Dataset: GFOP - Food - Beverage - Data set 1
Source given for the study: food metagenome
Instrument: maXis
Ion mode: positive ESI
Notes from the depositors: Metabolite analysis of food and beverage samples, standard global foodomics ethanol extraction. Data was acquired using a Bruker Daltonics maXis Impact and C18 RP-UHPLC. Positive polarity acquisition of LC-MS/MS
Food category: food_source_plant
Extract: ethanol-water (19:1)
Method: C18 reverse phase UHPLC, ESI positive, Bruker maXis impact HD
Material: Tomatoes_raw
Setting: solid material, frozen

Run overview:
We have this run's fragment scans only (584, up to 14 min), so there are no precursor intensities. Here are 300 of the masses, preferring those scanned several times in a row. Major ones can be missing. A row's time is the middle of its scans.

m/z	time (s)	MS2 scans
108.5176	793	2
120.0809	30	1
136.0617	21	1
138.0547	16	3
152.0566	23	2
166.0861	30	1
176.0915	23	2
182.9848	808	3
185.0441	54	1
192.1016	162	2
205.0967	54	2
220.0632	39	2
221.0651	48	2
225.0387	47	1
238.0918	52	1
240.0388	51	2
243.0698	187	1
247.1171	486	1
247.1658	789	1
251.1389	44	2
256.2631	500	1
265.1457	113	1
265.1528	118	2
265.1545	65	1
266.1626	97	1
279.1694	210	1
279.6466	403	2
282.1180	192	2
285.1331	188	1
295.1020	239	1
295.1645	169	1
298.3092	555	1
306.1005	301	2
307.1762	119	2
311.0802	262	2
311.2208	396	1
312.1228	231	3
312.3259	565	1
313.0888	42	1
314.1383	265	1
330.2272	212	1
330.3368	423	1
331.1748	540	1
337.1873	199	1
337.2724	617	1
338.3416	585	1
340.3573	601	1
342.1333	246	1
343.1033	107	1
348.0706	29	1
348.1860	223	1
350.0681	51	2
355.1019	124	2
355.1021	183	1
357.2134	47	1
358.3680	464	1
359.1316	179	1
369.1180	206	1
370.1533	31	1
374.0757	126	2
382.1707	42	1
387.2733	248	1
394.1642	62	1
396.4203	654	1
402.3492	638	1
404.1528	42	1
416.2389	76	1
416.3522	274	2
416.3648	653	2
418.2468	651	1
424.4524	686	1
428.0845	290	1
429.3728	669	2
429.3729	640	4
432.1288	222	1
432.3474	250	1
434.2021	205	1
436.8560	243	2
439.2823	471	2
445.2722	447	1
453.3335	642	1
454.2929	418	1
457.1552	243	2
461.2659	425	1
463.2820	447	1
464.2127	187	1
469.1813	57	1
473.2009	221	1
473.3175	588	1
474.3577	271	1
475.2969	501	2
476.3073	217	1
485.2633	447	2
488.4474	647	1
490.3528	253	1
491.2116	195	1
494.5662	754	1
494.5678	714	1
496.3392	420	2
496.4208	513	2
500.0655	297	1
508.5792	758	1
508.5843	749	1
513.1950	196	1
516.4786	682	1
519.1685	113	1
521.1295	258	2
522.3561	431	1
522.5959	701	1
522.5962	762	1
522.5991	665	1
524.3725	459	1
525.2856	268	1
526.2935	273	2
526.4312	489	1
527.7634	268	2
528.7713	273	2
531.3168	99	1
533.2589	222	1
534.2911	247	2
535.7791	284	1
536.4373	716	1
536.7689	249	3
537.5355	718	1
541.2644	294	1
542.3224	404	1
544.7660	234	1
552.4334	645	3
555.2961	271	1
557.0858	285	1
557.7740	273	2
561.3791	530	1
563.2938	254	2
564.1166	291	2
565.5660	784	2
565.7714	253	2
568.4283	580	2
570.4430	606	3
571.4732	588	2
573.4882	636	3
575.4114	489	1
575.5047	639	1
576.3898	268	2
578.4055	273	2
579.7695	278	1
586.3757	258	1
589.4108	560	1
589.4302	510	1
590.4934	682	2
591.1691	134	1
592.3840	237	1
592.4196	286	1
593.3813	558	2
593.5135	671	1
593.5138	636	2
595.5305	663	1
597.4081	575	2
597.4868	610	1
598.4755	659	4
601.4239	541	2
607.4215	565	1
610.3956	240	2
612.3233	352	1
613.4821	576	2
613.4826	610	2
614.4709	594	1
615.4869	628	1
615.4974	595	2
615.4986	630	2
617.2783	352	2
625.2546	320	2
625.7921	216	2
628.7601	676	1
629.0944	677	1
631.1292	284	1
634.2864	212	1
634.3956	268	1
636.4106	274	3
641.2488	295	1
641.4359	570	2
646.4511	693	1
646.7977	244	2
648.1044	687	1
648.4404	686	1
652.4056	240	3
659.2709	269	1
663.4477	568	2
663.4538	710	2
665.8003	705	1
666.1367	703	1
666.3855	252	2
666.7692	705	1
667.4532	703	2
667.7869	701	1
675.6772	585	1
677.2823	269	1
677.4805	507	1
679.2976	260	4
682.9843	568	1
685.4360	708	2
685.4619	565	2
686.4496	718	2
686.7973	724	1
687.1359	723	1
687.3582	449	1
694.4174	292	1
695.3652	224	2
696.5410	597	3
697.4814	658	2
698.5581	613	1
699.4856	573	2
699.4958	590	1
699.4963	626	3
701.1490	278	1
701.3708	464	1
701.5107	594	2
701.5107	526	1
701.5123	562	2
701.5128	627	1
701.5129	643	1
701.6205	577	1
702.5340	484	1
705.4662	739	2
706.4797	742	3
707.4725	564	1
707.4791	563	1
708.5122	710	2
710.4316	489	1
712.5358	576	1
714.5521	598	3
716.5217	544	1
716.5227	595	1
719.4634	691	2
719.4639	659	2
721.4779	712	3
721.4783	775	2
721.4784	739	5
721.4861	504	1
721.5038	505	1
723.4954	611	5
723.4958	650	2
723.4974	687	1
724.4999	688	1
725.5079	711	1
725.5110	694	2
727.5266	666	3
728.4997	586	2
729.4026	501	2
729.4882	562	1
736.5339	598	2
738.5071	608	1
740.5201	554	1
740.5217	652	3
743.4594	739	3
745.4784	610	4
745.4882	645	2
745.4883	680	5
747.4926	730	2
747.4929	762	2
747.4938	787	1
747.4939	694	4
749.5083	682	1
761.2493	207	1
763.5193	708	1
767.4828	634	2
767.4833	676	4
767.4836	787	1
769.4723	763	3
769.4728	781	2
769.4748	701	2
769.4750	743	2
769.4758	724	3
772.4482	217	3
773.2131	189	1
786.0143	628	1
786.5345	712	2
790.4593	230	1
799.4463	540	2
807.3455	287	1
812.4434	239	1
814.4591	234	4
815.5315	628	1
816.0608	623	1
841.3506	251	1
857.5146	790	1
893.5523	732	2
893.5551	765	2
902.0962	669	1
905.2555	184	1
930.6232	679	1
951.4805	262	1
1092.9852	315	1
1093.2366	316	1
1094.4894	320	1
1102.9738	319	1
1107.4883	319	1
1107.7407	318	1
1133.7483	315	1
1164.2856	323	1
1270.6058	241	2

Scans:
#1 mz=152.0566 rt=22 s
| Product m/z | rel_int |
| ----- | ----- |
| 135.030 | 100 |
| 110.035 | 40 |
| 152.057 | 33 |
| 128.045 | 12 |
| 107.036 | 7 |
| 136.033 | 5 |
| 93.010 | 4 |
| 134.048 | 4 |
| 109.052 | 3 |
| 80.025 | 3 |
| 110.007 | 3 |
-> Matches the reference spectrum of guanine. Formula C5H5N5O, ion [M+H]+, structure Nc1nc(=O)c2[nH]cnc2[nH]1. (Organoheterocyclic compounds / Imidazopyrimidines).
Fragment ions:
  152.057 C5H6N5O+ (precursor)
  135.030 C5H3N4O+
  110.035 C4H4N3O+

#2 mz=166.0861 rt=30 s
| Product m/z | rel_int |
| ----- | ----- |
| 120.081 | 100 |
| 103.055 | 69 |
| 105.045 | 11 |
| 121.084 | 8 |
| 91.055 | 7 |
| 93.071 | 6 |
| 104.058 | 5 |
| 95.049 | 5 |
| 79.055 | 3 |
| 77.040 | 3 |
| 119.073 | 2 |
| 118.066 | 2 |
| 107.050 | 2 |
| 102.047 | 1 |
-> Neutral formula C9H11NO2 ([M+H]+); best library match Phenylalanine, SMILES C(c1ccccc1)C(N)C(=O)O. Class: Carboxylic acids and derivatives.
Fragment ions:
  120.081 C8H10N+ phenylalanine immonium
  118.066 C8H8N+
  103.055 C8H7+
  95.049 C6H7O+

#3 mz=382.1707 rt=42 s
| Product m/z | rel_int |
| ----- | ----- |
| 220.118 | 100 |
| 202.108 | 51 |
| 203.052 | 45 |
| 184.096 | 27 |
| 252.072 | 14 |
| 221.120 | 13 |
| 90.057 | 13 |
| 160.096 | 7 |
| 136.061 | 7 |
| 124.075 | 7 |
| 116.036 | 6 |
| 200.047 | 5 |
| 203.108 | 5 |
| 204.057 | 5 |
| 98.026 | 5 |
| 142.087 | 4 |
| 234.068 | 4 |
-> Tentatively CC(C)(COC1OC(CO)C(O)C(O)C1O)C(O)C(=O)NCCC(=O)O or a related isomer (C15H27NO10, [M+H]+). (p = 0.56). Likely class: Fatty Acyls.
Fragment ions:
  252.072 C8H14NO8+
  220.118 C9H18NO5+
  202.108 C9H16NO4+
  184.096 C9H14NO3+
  160.096 C7H14NO3+
  142.087 C7H12NO2+
  124.075 C7H10NO+
Possible structures for C15H27NO10 [M+H]+ (probability):
  CC(C)(COC1OC(CO)C(O)C(O)C1O)C(O)C(=O)NCCC(=O)O, p=0.24
  none of these, p=0.76

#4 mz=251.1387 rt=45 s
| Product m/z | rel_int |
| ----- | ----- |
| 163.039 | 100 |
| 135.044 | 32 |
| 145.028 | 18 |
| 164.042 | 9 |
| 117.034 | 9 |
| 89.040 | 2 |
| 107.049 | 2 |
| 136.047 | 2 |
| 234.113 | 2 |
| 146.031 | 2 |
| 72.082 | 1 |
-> Likely Caffeoyl putrescin, NCCCCNC(=O)C=Cc1ccc(O)c(O)c1 (C13H18N2O3, [M+H]+). (p = 0.88). Likely class: Cinnamic acids and derivatives.
Fragment ions:
  163.039 C9H7O3+ caffeoyl acylium
  135.044 C8H7O2+
  117.034 C8H5O+
Possible structures for C13H18N2O3 [M+H]+ (probability):
  Caffeoyl putrescin, NCCCCNC(=O)C=Cc1ccc(O)c(O)c1, p=0.88
  none of these, p=0.12

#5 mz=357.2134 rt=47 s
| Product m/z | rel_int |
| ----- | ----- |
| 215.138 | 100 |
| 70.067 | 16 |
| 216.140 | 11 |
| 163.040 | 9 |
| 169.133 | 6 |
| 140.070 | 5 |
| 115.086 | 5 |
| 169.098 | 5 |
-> Tentatively CC(N)C(=O)NC(C)C(=O)N1CCCC1C(=O)NC(C(=O)O)C(C)C or a related isomer (C16H28N4O5, [M+H]+). (p = 0.67). Likely class: Polypeptides.
Fragment ions:
  215.138 C10H19N2O3+
  169.133 C9H17N2O+
  140.070 C7H10NO2+
  115.086 C5H11N2O+

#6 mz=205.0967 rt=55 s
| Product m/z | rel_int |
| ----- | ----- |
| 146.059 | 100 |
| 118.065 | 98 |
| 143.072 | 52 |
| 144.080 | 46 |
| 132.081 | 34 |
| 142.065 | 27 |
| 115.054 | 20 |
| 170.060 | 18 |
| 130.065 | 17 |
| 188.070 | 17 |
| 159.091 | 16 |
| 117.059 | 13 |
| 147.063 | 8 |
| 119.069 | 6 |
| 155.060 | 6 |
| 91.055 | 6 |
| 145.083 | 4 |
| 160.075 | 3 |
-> Level 2: Tryptophan | C11H12N2O2 | [M+H]+ | c1cccc2c(CC(N)C(=O)O)c[nH]c12.
Fragment ions:
  188.070 C11H10NO2+
  170.060 C11H8NO+
  159.091 C10H11N2+ tryptophan immonium
  146.059 C9H8NO+
  144.080 C10H10N+
  143.072 C10H9N+•
  142.065 C10H8N+
  132.081 C9H10N+
  130.065 C9H8N+ indolylmethyl (quinolinium)
  118.065 C8H8N+
  115.054 C9H7+
  91.055 C7H7+

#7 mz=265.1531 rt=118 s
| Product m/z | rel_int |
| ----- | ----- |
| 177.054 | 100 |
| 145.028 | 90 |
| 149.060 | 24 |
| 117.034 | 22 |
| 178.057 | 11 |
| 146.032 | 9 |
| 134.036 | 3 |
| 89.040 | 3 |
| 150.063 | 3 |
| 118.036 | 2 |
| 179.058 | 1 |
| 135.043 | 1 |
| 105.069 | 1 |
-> [M+H]+ of Feruloylputrescine (C14H20N2O3); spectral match. C(=Cc1ccc(O)c(OC)c1)C(=O)NCCCCN. Class: Phenylpropanoids and polyketides / Cinnamic acids and derivatives.
Fragment ions:
  177.054 C10H9O3+ feruloyl acylium
  149.060 C9H9O2+
  145.028 C9H5O2+
  135.043 C8H7O2+
  117.034 C8H5O+

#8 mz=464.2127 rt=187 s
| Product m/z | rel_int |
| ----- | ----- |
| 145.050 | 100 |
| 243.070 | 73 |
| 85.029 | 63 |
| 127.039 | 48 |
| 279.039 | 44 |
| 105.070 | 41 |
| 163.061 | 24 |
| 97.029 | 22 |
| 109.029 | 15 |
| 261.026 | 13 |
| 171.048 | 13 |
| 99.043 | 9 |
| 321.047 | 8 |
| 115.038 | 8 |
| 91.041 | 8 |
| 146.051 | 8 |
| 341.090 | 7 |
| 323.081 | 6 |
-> Tentatively OCC1OC(OCC2OC(OCCc3ccccc3)C(O)C(O)C2O)C(O)C(O)C1O or a related isomer (C20H30O11, [M+NH4]+). (p = 0.52). Likely class: Organooxygen compounds.
Fragment ions:
  243.070 C7H15O9+
  163.061 C6H11O5+
  145.050 C6H9O4+
  127.039 C6H7O3+
  115.038 C5H7O3+
  105.070 C8H9+
  99.043 C5H7O2+
  97.029 C5H5O2+
  85.029 C4H5O2+
Possible structures for C20H30O11 [M+NH4]+ (probability):
  OCC1OC(OCC2OC(OCCc3ccccc3)C(O)C(O)C2O)C(O)C(O)C1O, p=0.26
  Phenethyl sophoroside, OCC1OC(OC2C(OCCc3ccccc3)OC(CO)C(O)C2O)C(O)C(O)C1O, p=0.05
  CC(OC1OC(COC2OC(CO)C(O)C(O)C2O)C(O)C(O)C1O)c1ccccc1, p=0.03
  none of these, p=0.66

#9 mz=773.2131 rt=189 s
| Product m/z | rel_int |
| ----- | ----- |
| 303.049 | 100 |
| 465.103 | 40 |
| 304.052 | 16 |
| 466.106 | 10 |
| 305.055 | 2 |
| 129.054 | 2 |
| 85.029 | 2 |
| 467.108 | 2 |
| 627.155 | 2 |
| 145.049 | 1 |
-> Tentatively CC1OC(OCC2OC(Oc3cc(O)c4c(=O)c(OC5OC(CO)C(O)C(O)C5O)c(-c5ccc(O)c(O)c5)oc4c3)C(O)C(O)C2O)C(O)C(O)C1O or a related isomer (C33H40O21, [M+H]+). (p = 0.53). Likely class: Flavonoids.
Fragment ions:
  465.103 C21H21O12+
  303.049 C15H11O7+

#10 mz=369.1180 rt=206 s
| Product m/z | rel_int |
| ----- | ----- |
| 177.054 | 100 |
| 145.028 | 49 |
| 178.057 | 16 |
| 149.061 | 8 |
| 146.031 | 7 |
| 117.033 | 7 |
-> [M+H]+ of C17H20O9: 3-O-Feruloylquinic acid, COc1cc(C=CC(=O)OC2CC(O)(C(=O)O)CC(O)C2O)ccc1O, or an isomer much like it. (p = 0.95). Likely class: Organooxygen compounds.
Fragment ions:
  177.054 C10H9O3+
  145.028 C9H5O2+
  117.033 C8H5O+
Possible structures for C17H20O9 [M+H]+ (probability):
  3-O-Feruloylquinic acid, COc1cc(C=CC(=O)OC2CC(O)(C(=O)O)CC(O)C2O)ccc1O, p=0.36
  COc1ccc(C=CC(=O)OC2CC(O)(C(=O)O)CC(O)C2O)cc1O, p=0.08
  4-Feruloylquinic acid, COc1cc(C=CC(=O)OC2C(O)CC(O)(C(=O)O)CC2O)ccc1O, p=0.04
  none of these, p=0.52

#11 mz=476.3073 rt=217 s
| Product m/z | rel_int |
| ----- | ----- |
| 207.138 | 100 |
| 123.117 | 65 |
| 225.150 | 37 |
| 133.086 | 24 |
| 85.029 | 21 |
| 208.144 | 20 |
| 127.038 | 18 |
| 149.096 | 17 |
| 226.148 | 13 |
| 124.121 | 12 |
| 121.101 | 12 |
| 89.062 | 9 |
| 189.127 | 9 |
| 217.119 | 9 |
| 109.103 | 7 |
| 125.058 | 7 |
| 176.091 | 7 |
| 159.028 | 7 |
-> [M+NH4]+ of C20H42O11; best candidate, uncertain: decaethylene glycol, OCCOCCOCCOCCOCCOCCOCCOCCOCCOCCO. A better scan would help confirm this. (p = 0.56).
Fragment ions:
  207.138 C13H19O2+
  189.127 C13H17O+
  176.091 C7H14NO4+
  159.028 C6H7O5+
  149.096 C10H13O+
  133.086 C6H13O3+
  127.038 C6H7O3+
  123.117 C9H15+
  121.101 C9H13+
  85.029 C4H5O2+
Possible structures for C20H42O11 [M+NH4]+ (probability):
  decaethylene glycol, OCCOCCOCCOCCOCCOCCOCCOCCOCCOCCO, p=0.56
  none of these, p=0.44

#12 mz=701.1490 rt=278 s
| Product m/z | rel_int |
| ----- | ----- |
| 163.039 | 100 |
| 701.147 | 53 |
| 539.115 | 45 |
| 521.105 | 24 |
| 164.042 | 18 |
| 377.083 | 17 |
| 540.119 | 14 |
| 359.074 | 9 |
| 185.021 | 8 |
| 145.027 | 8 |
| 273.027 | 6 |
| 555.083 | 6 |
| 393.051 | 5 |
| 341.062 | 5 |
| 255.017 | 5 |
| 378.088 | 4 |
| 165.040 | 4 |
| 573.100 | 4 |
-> [M+Na]+ of C34H30O15; best candidate, uncertain: 3,4,5-tricaffeoylquinic acid, O=C(C=Cc1ccc(O)c(O)c1)OC1CC(O)(C(=O)O)CC(OC(=O)C=Cc2ccc(O)c(O)c2)C1OC(=O)C=Cc1ccc(O)c(O)c1. (p = 0.52).
Fragment ions:
  701.147 C34H30NaO15+ (precursor)
  377.083 C16H18NaO9+
  359.074 C16H16NaO8+
  341.062 C16H14NaO7+
  185.021 C9H6NaO3+
  163.039 C9H7O3+
Possible structures for C34H30O15 [M+Na]+ (probability):
  3,4,5-tricaffeoylquinic acid, O=C(C=Cc1ccc(O)c(O)c1)OC1CC(O)(C(=O)O)CC(OC(=O)C=Cc2ccc(O)c(O)c2)C1OC(=O)C=Cc1ccc(O)c(O)c1, p=0.52
  1,3,5-Tricaffeoylquinic acid, O=C(C=Cc1ccc(O)c(O)c1)OC1CC(OC(=O)C=Cc2ccc(O)c(O)c2)(C(=O)O)CC(OC(=O)C=Cc2ccc(O)c(O)c2)C1O, p=0.11
  O=C(C=Cc1ccc(O)c(O)c1)OC1CC(OC(=O)C=Cc2ccc(O)c(O)c2)(C(=O)O)CC(O)C1OC(=O)C=Cc1ccc(O)c(O)c1, p=0.05
  O=C(C=Cc1ccc(O)c(O)c1)OC1CCC(O)(C(=O)O)C(OC(=O)C=Cc2ccc(O)c(O)c2)C1OC(=O)C=Cc1ccc(O)c(O)c1, p=0.05
  none of these, p=0.27

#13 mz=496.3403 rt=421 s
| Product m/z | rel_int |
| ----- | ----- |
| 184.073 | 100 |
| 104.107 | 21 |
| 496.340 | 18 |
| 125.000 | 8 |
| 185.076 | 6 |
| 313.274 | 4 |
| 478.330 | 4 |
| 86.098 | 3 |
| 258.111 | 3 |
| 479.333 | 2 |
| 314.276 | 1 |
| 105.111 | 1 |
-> Level 3: LPC 16:0 | C24H50NO7P | [M+H]+.
Fragment ions:
  496.340 C24H51NO7P+ (precursor)
  313.274 C19H37O3+
  184.073 C5H15NO4P+
  125.000 C2H6O4P+
  104.107 C5H14NO+

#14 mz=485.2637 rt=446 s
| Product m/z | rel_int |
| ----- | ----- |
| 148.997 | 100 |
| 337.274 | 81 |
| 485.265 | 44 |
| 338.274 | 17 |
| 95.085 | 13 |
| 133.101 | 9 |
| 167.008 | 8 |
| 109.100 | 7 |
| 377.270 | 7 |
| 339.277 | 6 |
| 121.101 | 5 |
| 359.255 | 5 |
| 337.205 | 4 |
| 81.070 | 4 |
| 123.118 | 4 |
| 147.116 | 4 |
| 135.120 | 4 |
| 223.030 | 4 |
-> Tentatively CCCCCC=CCC=CCCCCCCCC(=O)OCC(O)COP(=O)(O)OCC or a related isomer (C23H43O7P, [M+Na]+). (p = 0.52). Likely class: Glycerophospholipids.
Fragment ions:
  485.265 C23H43NaO7P+ (precursor)
  359.255 C21H36NaO3+
  337.274 C21H37O3+
  167.008 C2H9NaO5P+
  148.997 C2H7NaO4P+
  147.116 C11H15+
  133.101 C10H13+
  121.101 C9H13+
  95.085 C7H11+
  81.070 C6H9+
Possible structures for C23H43O7P [M+Na]+ (probability):
  CCCCCC=CCC=CCCCCCCCC(=O)OCC(O)COP(=O)(O)OCC, p=0.35
  CCCCCC=CCC=CCCCCCCCC(=O)OCC(O)COP(=O)(OC)OC (in silico), p=0.07
  none of these, p=0.58

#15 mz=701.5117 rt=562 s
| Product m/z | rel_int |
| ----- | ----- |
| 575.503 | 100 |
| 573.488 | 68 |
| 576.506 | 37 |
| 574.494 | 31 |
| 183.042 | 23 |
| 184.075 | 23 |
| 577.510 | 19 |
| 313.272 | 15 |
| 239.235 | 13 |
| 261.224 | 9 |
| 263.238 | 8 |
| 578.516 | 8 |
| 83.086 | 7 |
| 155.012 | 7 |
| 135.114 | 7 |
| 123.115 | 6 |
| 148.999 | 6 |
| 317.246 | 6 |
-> Tentatively 1-palmitoyl-2-linoleoyl-glycero-3-phosphoethanol, CCCCCC=CCC=CCCCCCCCC(=O)OC(COC(=O)CCCCCCCCCCCCCCC)COP(=O)(O)OCC or a related isomer (C39H73O8P, [M+H]+). (p = 0.54). Likely class: Glycerophospholipids.
Fragment ions:
  575.503 C37H67O4+
  573.488 C37H65O4+
  317.246 C21H33O2+
  313.272 C19H37O3+
  239.235 C16H31O+
  183.042 C5H12O5P+
  148.999 C4H6O4P+
  83.086 C6H11+

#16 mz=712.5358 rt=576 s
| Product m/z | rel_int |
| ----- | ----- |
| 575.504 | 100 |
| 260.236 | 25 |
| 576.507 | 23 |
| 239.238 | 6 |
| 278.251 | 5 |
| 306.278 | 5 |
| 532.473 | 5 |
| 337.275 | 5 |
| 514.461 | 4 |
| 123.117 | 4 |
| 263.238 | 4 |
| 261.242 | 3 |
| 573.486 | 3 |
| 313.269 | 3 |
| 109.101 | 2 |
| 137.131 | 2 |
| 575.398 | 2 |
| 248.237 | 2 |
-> Tentatively the lipid HexCer 34:3;O3 (C40H73NO9, [M+H]+). (p = 0.69).
Fragment ions:
  575.504 C37H67O4+
  532.473 C34H62NO3+
  514.461 C34H60NO2+
  306.278 C20H36NO+
  260.236 C18H30N+
  123.117 C9H15+

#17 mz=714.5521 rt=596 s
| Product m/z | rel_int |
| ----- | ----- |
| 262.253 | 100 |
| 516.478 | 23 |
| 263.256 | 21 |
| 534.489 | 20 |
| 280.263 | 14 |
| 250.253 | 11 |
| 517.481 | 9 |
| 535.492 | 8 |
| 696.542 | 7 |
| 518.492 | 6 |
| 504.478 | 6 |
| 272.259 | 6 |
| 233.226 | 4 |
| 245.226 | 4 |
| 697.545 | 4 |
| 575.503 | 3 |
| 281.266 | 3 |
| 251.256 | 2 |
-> Tentatively the lipid HexCer 34:2;O3 (C40H75NO9, [M+H]+). (p = 0.53).
Fragment ions:
  696.542 C40H74NO8+
  534.489 C34H64NO3+
  518.492 C34H64NO2+
  516.478 C34H62NO2+
  504.478 C33H62NO2+
  280.263 C18H34NO+
  272.259 C16H34NO2+
  262.253 C18H32N+
  250.253 C17H32N+
  233.226 C17H29+

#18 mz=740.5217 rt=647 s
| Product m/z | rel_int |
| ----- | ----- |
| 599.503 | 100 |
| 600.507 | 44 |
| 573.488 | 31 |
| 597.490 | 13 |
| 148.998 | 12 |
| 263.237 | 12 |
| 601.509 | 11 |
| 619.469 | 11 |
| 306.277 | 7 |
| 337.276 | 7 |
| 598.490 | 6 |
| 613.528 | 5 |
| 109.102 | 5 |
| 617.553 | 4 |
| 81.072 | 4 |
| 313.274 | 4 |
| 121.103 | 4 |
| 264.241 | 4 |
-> [M+H]+ of PE 36:4, C41H74NO8P (rule-based lipid annotation).
Fragment ions:
  619.469 C34H68O7P+
  599.503 C39H67O4+
  573.488 C37H65O4+
  313.274 C19H37O3+
  306.277 C20H36NO+
  263.237 C18H31O+
  109.102 C8H13+

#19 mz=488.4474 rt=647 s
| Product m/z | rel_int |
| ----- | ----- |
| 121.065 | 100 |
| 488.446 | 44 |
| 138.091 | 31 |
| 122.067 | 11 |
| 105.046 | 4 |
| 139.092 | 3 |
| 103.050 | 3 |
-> Tentatively N-Tetracosanoyltyramine, CCCCCCCCCCCCCCCCCCCCCCCC(=O)NCCc1ccc(O)cc1 or a related isomer (C32H57NO2, [M+H]+). (p = 0.68). Likely class: Phenols.
Fragment ions:
  488.446 C32H58NO2+ (precursor)
  138.091 C8H12NO+
  121.065 C8H9O+

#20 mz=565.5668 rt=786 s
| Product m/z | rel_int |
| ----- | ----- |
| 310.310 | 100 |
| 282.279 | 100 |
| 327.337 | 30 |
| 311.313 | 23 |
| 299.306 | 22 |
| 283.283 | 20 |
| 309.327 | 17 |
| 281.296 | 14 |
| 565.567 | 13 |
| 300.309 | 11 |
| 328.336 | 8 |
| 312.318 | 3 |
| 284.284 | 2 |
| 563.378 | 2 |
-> Tentatively N-[2-(hexadecanoylamino)ethyl]octadecanamide, CCCCCCCCCCCCCCCCCC(=O)NCCNC(=O)CCCCCCCCCCCCCCC or a related isomer (C36H72N2O2, [M+H]+). (p = 0.64). Likely class: Fatty Acyls.
Fragment ions:
  565.567 C36H73N2O2+ (precursor)
  327.337 C20H43N2O+
  310.310 C20H40NO+
  309.327 C20H41N2+
  299.306 C18H39N2O+
  282.279 C18H36NO+
  281.296 C18H37N2+

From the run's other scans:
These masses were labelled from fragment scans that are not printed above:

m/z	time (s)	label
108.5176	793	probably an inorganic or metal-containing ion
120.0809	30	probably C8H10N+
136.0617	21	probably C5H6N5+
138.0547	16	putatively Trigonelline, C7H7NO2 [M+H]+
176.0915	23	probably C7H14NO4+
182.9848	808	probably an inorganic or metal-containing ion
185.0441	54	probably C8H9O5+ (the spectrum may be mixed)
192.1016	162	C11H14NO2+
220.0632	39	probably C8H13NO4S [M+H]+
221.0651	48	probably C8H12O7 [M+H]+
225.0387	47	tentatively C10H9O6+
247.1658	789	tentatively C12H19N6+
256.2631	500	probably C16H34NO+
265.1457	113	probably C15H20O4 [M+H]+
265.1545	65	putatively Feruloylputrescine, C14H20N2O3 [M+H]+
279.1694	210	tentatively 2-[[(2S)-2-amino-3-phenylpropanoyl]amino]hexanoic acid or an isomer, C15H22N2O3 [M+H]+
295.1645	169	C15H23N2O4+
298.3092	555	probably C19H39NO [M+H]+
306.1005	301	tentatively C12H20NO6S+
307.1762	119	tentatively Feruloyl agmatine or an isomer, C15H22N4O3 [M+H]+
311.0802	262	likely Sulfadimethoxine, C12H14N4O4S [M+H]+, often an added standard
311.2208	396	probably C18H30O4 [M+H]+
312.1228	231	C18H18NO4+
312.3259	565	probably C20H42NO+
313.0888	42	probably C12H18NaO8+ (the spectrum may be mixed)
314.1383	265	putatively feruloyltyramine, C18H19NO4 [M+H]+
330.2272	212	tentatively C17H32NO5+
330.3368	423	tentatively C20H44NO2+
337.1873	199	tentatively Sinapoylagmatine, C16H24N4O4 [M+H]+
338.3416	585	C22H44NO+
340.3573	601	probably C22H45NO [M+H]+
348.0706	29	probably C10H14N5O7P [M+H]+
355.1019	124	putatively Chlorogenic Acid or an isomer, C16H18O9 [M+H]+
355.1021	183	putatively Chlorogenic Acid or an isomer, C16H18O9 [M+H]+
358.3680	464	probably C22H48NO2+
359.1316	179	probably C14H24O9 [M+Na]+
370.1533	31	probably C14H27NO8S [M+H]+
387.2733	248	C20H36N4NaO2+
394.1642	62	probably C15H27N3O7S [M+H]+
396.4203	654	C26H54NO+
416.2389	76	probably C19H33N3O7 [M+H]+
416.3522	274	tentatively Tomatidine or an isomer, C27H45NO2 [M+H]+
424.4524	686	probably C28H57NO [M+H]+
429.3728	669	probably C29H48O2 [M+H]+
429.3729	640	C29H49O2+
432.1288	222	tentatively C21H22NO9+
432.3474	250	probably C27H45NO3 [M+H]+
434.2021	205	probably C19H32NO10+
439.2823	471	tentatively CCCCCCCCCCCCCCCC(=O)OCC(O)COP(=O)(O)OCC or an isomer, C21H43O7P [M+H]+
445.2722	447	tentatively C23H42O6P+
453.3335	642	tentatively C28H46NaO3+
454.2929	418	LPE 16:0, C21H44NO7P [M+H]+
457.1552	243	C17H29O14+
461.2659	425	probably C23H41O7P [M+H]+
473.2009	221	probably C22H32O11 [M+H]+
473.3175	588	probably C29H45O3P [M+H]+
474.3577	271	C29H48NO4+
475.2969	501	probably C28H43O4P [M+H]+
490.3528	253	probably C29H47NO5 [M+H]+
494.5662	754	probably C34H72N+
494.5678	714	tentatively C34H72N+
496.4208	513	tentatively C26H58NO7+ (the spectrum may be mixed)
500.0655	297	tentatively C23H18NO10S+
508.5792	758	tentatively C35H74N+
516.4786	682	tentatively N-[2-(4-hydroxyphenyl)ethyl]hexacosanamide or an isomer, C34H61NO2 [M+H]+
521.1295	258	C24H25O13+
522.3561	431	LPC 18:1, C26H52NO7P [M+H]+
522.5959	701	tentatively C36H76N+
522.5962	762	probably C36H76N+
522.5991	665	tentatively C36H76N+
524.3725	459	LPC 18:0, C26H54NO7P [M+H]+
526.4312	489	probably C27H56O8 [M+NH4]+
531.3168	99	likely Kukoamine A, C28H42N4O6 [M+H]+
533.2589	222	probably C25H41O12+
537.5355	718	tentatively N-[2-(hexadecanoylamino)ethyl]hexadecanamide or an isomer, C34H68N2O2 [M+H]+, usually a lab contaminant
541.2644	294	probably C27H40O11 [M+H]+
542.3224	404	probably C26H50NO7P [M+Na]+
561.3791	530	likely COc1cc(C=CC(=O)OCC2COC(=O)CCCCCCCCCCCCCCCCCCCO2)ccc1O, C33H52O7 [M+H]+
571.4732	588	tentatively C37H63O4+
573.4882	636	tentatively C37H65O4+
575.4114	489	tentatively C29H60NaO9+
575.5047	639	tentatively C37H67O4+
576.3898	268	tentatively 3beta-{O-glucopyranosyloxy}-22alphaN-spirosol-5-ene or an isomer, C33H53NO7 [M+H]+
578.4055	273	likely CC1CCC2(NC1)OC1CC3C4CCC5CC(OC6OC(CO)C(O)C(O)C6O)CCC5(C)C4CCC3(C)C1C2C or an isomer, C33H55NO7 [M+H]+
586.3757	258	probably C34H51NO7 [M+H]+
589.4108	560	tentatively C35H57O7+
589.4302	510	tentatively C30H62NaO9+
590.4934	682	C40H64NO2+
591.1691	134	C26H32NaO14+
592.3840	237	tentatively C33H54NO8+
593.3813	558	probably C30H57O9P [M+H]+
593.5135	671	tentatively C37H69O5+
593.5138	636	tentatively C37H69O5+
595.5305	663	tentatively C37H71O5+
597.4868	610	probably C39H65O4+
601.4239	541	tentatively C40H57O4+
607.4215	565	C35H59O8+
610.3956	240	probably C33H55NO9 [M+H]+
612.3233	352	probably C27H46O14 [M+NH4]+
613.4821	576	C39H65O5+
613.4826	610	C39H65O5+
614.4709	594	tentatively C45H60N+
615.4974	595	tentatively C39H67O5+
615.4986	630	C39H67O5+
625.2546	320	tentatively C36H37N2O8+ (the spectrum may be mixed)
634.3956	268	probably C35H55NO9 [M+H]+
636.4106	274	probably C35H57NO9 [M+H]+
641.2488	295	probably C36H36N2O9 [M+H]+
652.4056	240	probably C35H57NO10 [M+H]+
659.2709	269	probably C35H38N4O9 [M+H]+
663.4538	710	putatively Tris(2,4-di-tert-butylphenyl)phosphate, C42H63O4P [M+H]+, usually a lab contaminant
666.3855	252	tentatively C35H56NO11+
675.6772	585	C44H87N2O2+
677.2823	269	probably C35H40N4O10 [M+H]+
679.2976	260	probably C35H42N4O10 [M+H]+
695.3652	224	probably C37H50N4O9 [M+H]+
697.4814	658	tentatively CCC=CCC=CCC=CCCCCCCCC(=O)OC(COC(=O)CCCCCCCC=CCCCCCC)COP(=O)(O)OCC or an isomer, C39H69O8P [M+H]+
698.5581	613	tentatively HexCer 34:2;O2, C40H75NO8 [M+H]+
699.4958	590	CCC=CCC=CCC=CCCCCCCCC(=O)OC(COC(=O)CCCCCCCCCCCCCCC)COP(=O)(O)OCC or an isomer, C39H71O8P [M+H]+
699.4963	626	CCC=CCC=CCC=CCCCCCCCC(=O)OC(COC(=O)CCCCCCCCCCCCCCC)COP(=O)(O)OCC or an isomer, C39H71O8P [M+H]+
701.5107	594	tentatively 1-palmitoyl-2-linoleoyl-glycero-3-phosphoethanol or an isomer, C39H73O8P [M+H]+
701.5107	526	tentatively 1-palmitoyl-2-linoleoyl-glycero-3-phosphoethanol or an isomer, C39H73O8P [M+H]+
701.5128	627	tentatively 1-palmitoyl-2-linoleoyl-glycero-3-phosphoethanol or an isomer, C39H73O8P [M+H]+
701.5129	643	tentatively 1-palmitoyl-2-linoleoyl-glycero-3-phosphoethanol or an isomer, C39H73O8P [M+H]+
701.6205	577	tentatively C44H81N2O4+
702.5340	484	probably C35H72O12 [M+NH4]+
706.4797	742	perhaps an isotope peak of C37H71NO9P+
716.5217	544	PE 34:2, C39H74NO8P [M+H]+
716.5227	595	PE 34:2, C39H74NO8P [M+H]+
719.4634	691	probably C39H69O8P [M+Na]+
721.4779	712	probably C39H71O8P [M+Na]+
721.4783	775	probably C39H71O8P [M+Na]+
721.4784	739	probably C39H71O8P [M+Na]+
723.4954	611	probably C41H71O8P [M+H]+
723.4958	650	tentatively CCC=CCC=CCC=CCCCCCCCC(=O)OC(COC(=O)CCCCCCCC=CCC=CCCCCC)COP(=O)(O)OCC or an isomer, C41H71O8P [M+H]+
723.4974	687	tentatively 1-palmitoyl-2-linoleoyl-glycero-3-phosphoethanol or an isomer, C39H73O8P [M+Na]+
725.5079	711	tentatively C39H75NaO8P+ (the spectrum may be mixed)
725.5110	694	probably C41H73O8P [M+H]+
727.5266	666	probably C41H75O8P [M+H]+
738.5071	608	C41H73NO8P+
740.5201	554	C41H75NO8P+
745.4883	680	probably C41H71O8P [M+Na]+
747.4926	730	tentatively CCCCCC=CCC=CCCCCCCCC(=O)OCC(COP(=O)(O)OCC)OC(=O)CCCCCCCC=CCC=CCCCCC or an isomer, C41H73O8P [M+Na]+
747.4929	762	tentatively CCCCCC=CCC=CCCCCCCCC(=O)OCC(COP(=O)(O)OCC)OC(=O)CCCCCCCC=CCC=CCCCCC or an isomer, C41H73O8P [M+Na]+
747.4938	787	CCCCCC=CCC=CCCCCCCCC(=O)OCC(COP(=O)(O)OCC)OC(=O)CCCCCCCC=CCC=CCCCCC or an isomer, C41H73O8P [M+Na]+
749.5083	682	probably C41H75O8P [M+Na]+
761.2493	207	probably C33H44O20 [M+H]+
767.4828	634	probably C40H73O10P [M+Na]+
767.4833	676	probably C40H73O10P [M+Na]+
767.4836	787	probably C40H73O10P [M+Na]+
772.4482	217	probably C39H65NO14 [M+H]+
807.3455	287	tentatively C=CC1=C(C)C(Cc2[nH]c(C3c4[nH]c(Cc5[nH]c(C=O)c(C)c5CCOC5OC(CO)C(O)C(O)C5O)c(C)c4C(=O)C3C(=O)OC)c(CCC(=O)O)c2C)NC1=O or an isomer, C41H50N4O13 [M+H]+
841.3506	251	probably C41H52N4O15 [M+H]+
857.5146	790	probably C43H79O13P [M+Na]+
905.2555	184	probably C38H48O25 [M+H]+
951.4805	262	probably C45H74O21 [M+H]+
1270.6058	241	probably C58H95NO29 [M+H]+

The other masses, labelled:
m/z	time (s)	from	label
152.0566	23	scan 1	putatively guanine, C5H5N5O [M+H]+
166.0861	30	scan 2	putatively Phenylalanine, C9H11NO2 [M+H]+
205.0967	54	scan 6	putatively Tryptophan, C11H12N2O2 [M+H]+
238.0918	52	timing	probably [M+NH4]+ of the molecule that gives 221.0651 (C8H12O7)
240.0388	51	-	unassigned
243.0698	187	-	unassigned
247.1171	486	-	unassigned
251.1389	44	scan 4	likely Caffeoyl putrescin, C13H18N2O3 [M+H]+
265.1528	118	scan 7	putatively Feruloylputrescine, C14H20N2O3 [M+H]+
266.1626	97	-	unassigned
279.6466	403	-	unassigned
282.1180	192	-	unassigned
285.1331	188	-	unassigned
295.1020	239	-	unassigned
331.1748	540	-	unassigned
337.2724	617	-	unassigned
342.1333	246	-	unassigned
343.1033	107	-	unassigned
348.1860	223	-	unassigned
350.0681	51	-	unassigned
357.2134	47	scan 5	tentatively CC(N)C(=O)NC(C)C(=O)N1CCCC1C(=O)NC(C(=O)O)C(C)C or an isomer, C16H28N4O5 [M+H]+
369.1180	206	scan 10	3-O-Feruloylquinic acid or an isomer, C17H20O9 [M+H]+
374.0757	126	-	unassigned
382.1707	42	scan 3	tentatively CC(C)(COC1OC(CO)C(O)C(O)C1O)C(O)C(=O)NCCC(=O)O or an isomer, C15H27NO10 [M+H]+
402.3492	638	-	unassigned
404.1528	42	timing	probably [M+Na]+ of the molecule that gives 382.1707 (C15H27NO10)
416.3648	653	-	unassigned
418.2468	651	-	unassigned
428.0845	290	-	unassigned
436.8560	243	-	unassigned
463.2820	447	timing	probably [M+H]+ of the molecule that gives 485.2633 (tentatively CCCCCC=CCC=CCCCCCCCC(=O)OCC(O)COP(=O)(O)OCC or an isomer)
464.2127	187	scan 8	tentatively OCC1OC(OCC2OC(OCCc3ccccc3)C(O)C(O)C2O)C(O)C(O)C1O or an isomer, C20H30O11 [M+NH4]+
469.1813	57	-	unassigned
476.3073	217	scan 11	tentatively decaethylene glycol, C20H42O11 [M+NH4]+, usually a lab contaminant
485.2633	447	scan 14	tentatively CCCCCC=CCC=CCCCCCCCC(=O)OCC(O)COP(=O)(O)OCC or an isomer, C23H43O7P [M+Na]+
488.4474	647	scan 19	tentatively N-Tetracosanoyltyramine or an isomer, C32H57NO2 [M+H]+
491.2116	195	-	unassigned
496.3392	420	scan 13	LPC 16:0, C24H50NO7P [M+H]+
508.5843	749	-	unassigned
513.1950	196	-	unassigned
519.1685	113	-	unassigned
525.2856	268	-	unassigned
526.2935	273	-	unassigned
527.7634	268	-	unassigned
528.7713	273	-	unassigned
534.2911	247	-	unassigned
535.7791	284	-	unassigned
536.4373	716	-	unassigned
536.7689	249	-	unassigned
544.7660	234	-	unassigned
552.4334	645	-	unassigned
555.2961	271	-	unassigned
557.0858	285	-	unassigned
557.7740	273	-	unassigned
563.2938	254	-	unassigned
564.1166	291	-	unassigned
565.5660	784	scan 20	tentatively N-[2-(hexadecanoylamino)ethyl]octadecanamide or an isomer, C36H72N2O2 [M+H]+, usually a lab contaminant
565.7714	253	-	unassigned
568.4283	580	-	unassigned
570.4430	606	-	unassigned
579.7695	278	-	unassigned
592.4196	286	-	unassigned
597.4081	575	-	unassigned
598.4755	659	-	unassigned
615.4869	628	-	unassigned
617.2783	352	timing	probably [M+Na]+ of the molecule that gives 612.3233 (C27H46O14)
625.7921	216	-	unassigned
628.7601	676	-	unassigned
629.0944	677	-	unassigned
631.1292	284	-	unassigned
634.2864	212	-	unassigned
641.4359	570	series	probably a PEG-type polymer or detergent, one of a series with steps of C2H4O
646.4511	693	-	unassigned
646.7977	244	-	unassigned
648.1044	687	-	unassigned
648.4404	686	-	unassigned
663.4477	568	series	probably a PEG-type polymer or detergent, one of a series with steps of C2H4O
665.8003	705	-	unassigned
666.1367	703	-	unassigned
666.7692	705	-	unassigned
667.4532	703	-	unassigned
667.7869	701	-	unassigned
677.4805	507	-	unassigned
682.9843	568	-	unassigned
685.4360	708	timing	probably [M+Na]+ of the molecule that gives 663.4538 (putatively Tris(2,4-di-tert-butylphenyl)phosphate), usually a lab contaminant
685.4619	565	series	probably a PEG-type polymer or detergent, one of a series with steps of C2H4O
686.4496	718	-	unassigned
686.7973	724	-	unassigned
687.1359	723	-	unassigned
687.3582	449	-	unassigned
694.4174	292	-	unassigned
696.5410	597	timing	probably [M+H-H2O]+ of the molecule that gives 714.5521 (tentatively HexCer 34:2;O3)
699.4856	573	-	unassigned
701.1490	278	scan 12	tentatively 3,4,5-tricaffeoylquinic acid, C34H30O15 [M+Na]+
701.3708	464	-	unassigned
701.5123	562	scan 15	tentatively 1-palmitoyl-2-linoleoyl-glycero-3-phosphoethanol or an isomer, C39H73O8P [M+H]+
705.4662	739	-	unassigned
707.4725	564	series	probably a PEG-type polymer or detergent, one of a series with steps of C2H4O
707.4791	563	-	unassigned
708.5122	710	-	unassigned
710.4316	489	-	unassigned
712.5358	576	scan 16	tentatively HexCer 34:3;O3, C40H73NO9 [M+H]+
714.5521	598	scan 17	tentatively HexCer 34:2;O3, C40H75NO9 [M+H]+
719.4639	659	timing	probably [M+Na]+ of the molecule that gives 697.4814 (C39H69O8P)
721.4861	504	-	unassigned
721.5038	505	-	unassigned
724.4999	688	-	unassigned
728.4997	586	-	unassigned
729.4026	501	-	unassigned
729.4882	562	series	probably a PEG-type polymer or detergent, one of a series with steps of C2H4O
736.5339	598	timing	probably [M+Na]+ of the molecule that gives 714.5521 (tentatively HexCer 34:2;O3)
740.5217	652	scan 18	PE 36:4, C41H74NO8P [M+H]+
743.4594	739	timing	probably [M+2Na-H]+ of the molecule that gives 721.4784 (C39H71O8P)
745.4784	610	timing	probably [M+Na]+ of the molecule that gives 723.4954 (C41H71O8P)
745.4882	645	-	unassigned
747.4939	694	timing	probably [M+Na]+ of the molecule that gives 725.5110 (C41H73O8P)
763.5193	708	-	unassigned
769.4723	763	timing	probably [M+2Na-H]+ of the molecule that gives 747.4929 (C41H73O8P)
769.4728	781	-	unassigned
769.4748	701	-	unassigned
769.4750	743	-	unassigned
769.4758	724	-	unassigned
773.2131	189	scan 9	tentatively CC1OC(OCC2OC(Oc3cc(O)c4c(=O)c(OC5OC(CO)C(O)C(O)C5O)c(-c5ccc(O)c(O)c5)oc4c3)C(O)C(O)C2O)C(O)C(O)C1O or an isomer, C33H40O21 [M+H]+
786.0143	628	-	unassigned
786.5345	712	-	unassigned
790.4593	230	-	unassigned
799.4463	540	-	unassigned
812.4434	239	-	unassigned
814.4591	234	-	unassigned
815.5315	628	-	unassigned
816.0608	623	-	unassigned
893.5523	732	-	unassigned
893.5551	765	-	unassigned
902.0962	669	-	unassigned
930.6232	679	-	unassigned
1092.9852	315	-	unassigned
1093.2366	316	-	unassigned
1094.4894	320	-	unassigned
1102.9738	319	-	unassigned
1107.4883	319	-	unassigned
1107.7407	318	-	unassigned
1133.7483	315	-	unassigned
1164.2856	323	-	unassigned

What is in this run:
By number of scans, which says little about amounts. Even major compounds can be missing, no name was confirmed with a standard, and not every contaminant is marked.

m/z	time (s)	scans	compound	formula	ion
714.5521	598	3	tentatively HexCer 34:2;O3	C40H75NO9	[M+H]+
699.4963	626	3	CCC=CCC=CCC=CCCCCCCCC(=O)OC(COC(=O)CCCCCCCCCCCCCCC)COP(=O)(O)OCC or an isomer	C39H71O8P	[M+H]+
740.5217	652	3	PE 36:4	C41H74NO8P	[M+H]+
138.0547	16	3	putatively Trigonelline	C7H7NO2	[M+H]+
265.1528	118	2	putatively Feruloylputrescine	C14H20N2O3	[M+H]+
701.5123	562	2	tentatively 1-palmitoyl-2-linoleoyl-glycero-3-phosphoethanol or an isomer	C39H73O8P	[M+H]+
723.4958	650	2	tentatively CCC=CCC=CCC=CCCCCCCCC(=O)OC(COC(=O)CCCCCCCC=CCC=CCCCCC)COP(=O)(O)OCC or an isomer	C41H71O8P	[M+H]+
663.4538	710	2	putatively Tris(2,4-di-tert-butylphenyl)phosphate, usually a lab contaminant	C42H63O4P	[M+H]+
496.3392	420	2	LPC 16:0	C24H50NO7P	[M+H]+
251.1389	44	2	likely Caffeoyl putrescin	C13H18N2O3	[M+H]+
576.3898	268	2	tentatively 3beta-{O-glucopyranosyloxy}-22alphaN-spirosol-5-ene or an isomer	C33H53NO7	[M+H]+
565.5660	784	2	tentatively N-[2-(hexadecanoylamino)ethyl]octadecanamide or an isomer, usually a lab contaminant	C36H72N2O2	[M+H]+
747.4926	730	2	tentatively CCCCCC=CCC=CCCCCCCCC(=O)OCC(COP(=O)(O)OCC)OC(=O)CCCCCCCC=CCC=CCCCCC or an isomer	C41H73O8P	[M+Na]+
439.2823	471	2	tentatively CCCCCCCCCCCCCCCC(=O)OCC(O)COP(=O)(O)OCC or an isomer	C21H43O7P	[M+H]+
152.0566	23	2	putatively guanine	C5H5N5O	[M+H]+
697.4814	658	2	tentatively CCC=CCC=CCC=CCCCCCCCC(=O)OC(COC(=O)CCCCCCCC=CCCCCCC)COP(=O)(O)OCC or an isomer	C39H69O8P	[M+H]+
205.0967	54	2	putatively Tryptophan	C11H12N2O2	[M+H]+
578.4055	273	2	likely CC1CCC2(NC1)OC1CC3C4CCC5CC(OC6OC(CO)C(O)C(O)C6O)CCC5(C)C4CCC3(C)C1C2C or an isomer	C33H55NO7	[M+H]+
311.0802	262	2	likely Sulfadimethoxine, often an added standard	C12H14N4O4S	[M+H]+
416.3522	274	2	tentatively Tomatidine or an isomer	C27H45NO2	[M+H]+
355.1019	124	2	putatively Chlorogenic Acid or an isomer	C16H18O9	[M+H]+
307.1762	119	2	tentatively Feruloyl agmatine or an isomer	C15H22N4O3	[M+H]+
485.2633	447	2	tentatively CCCCCC=CCC=CCCCCCCCC(=O)OCC(O)COP(=O)(O)OCC or an isomer	C23H43O7P	[M+Na]+
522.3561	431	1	LPC 18:1	C26H52NO7P	[M+H]+
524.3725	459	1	LPC 18:0	C26H54NO7P	[M+H]+
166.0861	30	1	putatively Phenylalanine	C9H11NO2	[M+H]+
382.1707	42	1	tentatively CC(C)(COC1OC(CO)C(O)C(O)C1O)C(O)C(=O)NCCC(=O)O or an isomer	C15H27NO10	[M+H]+
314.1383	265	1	putatively feruloyltyramine	C18H19NO4	[M+H]+
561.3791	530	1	likely COc1cc(C=CC(=O)OCC2COC(=O)CCCCCCCCCCCCCCCCCCCO2)ccc1O	C33H52O7	[M+H]+
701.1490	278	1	tentatively 3,4,5-tricaffeoylquinic acid	C34H30O15	[M+Na]+
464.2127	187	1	tentatively OCC1OC(OCC2OC(OCCc3ccccc3)C(O)C(O)C2O)C(O)C(O)C1O or an isomer	C20H30O11	[M+NH4]+
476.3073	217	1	tentatively decaethylene glycol, usually a lab contaminant	C20H42O11	[M+NH4]+
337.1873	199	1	tentatively Sinapoylagmatine	C16H24N4O4	[M+H]+
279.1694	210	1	tentatively 2-[[(2S)-2-amino-3-phenylpropanoyl]amino]hexanoic acid or an isomer	C15H22N2O3	[M+H]+
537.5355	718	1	tentatively N-[2-(hexadecanoylamino)ethyl]hexadecanamide or an isomer, usually a lab contaminant	C34H68N2O2	[M+H]+
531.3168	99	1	likely Kukoamine A	C28H42N4O6	[M+H]+
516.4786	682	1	tentatively N-[2-(4-hydroxyphenyl)ethyl]hexacosanamide or an isomer	C34H61NO2	[M+H]+
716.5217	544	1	PE 34:2	C39H74NO8P	[M+H]+
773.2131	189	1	tentatively CC1OC(OCC2OC(Oc3cc(O)c4c(=O)c(OC5OC(CO)C(O)C(O)C5O)c(-c5ccc(O)c(O)c5)oc4c3)C(O)C(O)C2O)C(O)C(O)C1O or an isomer	C33H40O21	[M+H]+
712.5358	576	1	tentatively HexCer 34:3;O3	C40H73NO9	[M+H]+
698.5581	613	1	tentatively HexCer 34:2;O2	C40H75NO8	[M+H]+
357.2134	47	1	tentatively CC(N)C(=O)NC(C)C(=O)N1CCCC1C(=O)NC(C(=O)O)C(C)C or an isomer	C16H28N4O5	[M+H]+
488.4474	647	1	tentatively N-Tetracosanoyltyramine or an isomer	C32H57NO2	[M+H]+
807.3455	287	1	tentatively C=CC1=C(C)C(Cc2[nH]c(C3c4[nH]c(Cc5[nH]c(C=O)c(C)c5CCOC5OC(CO)C(O)C(O)C5O)c(C)c4C(=O)C3C(=O)OC)c(CCC(=O)O)c2C)NC1=O or an isomer	C41H50N4O13	[M+H]+
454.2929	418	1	LPE 16:0	C21H44NO7P	[M+H]+
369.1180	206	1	3-O-Feruloylquinic acid or an isomer	C17H20O9	[M+H]+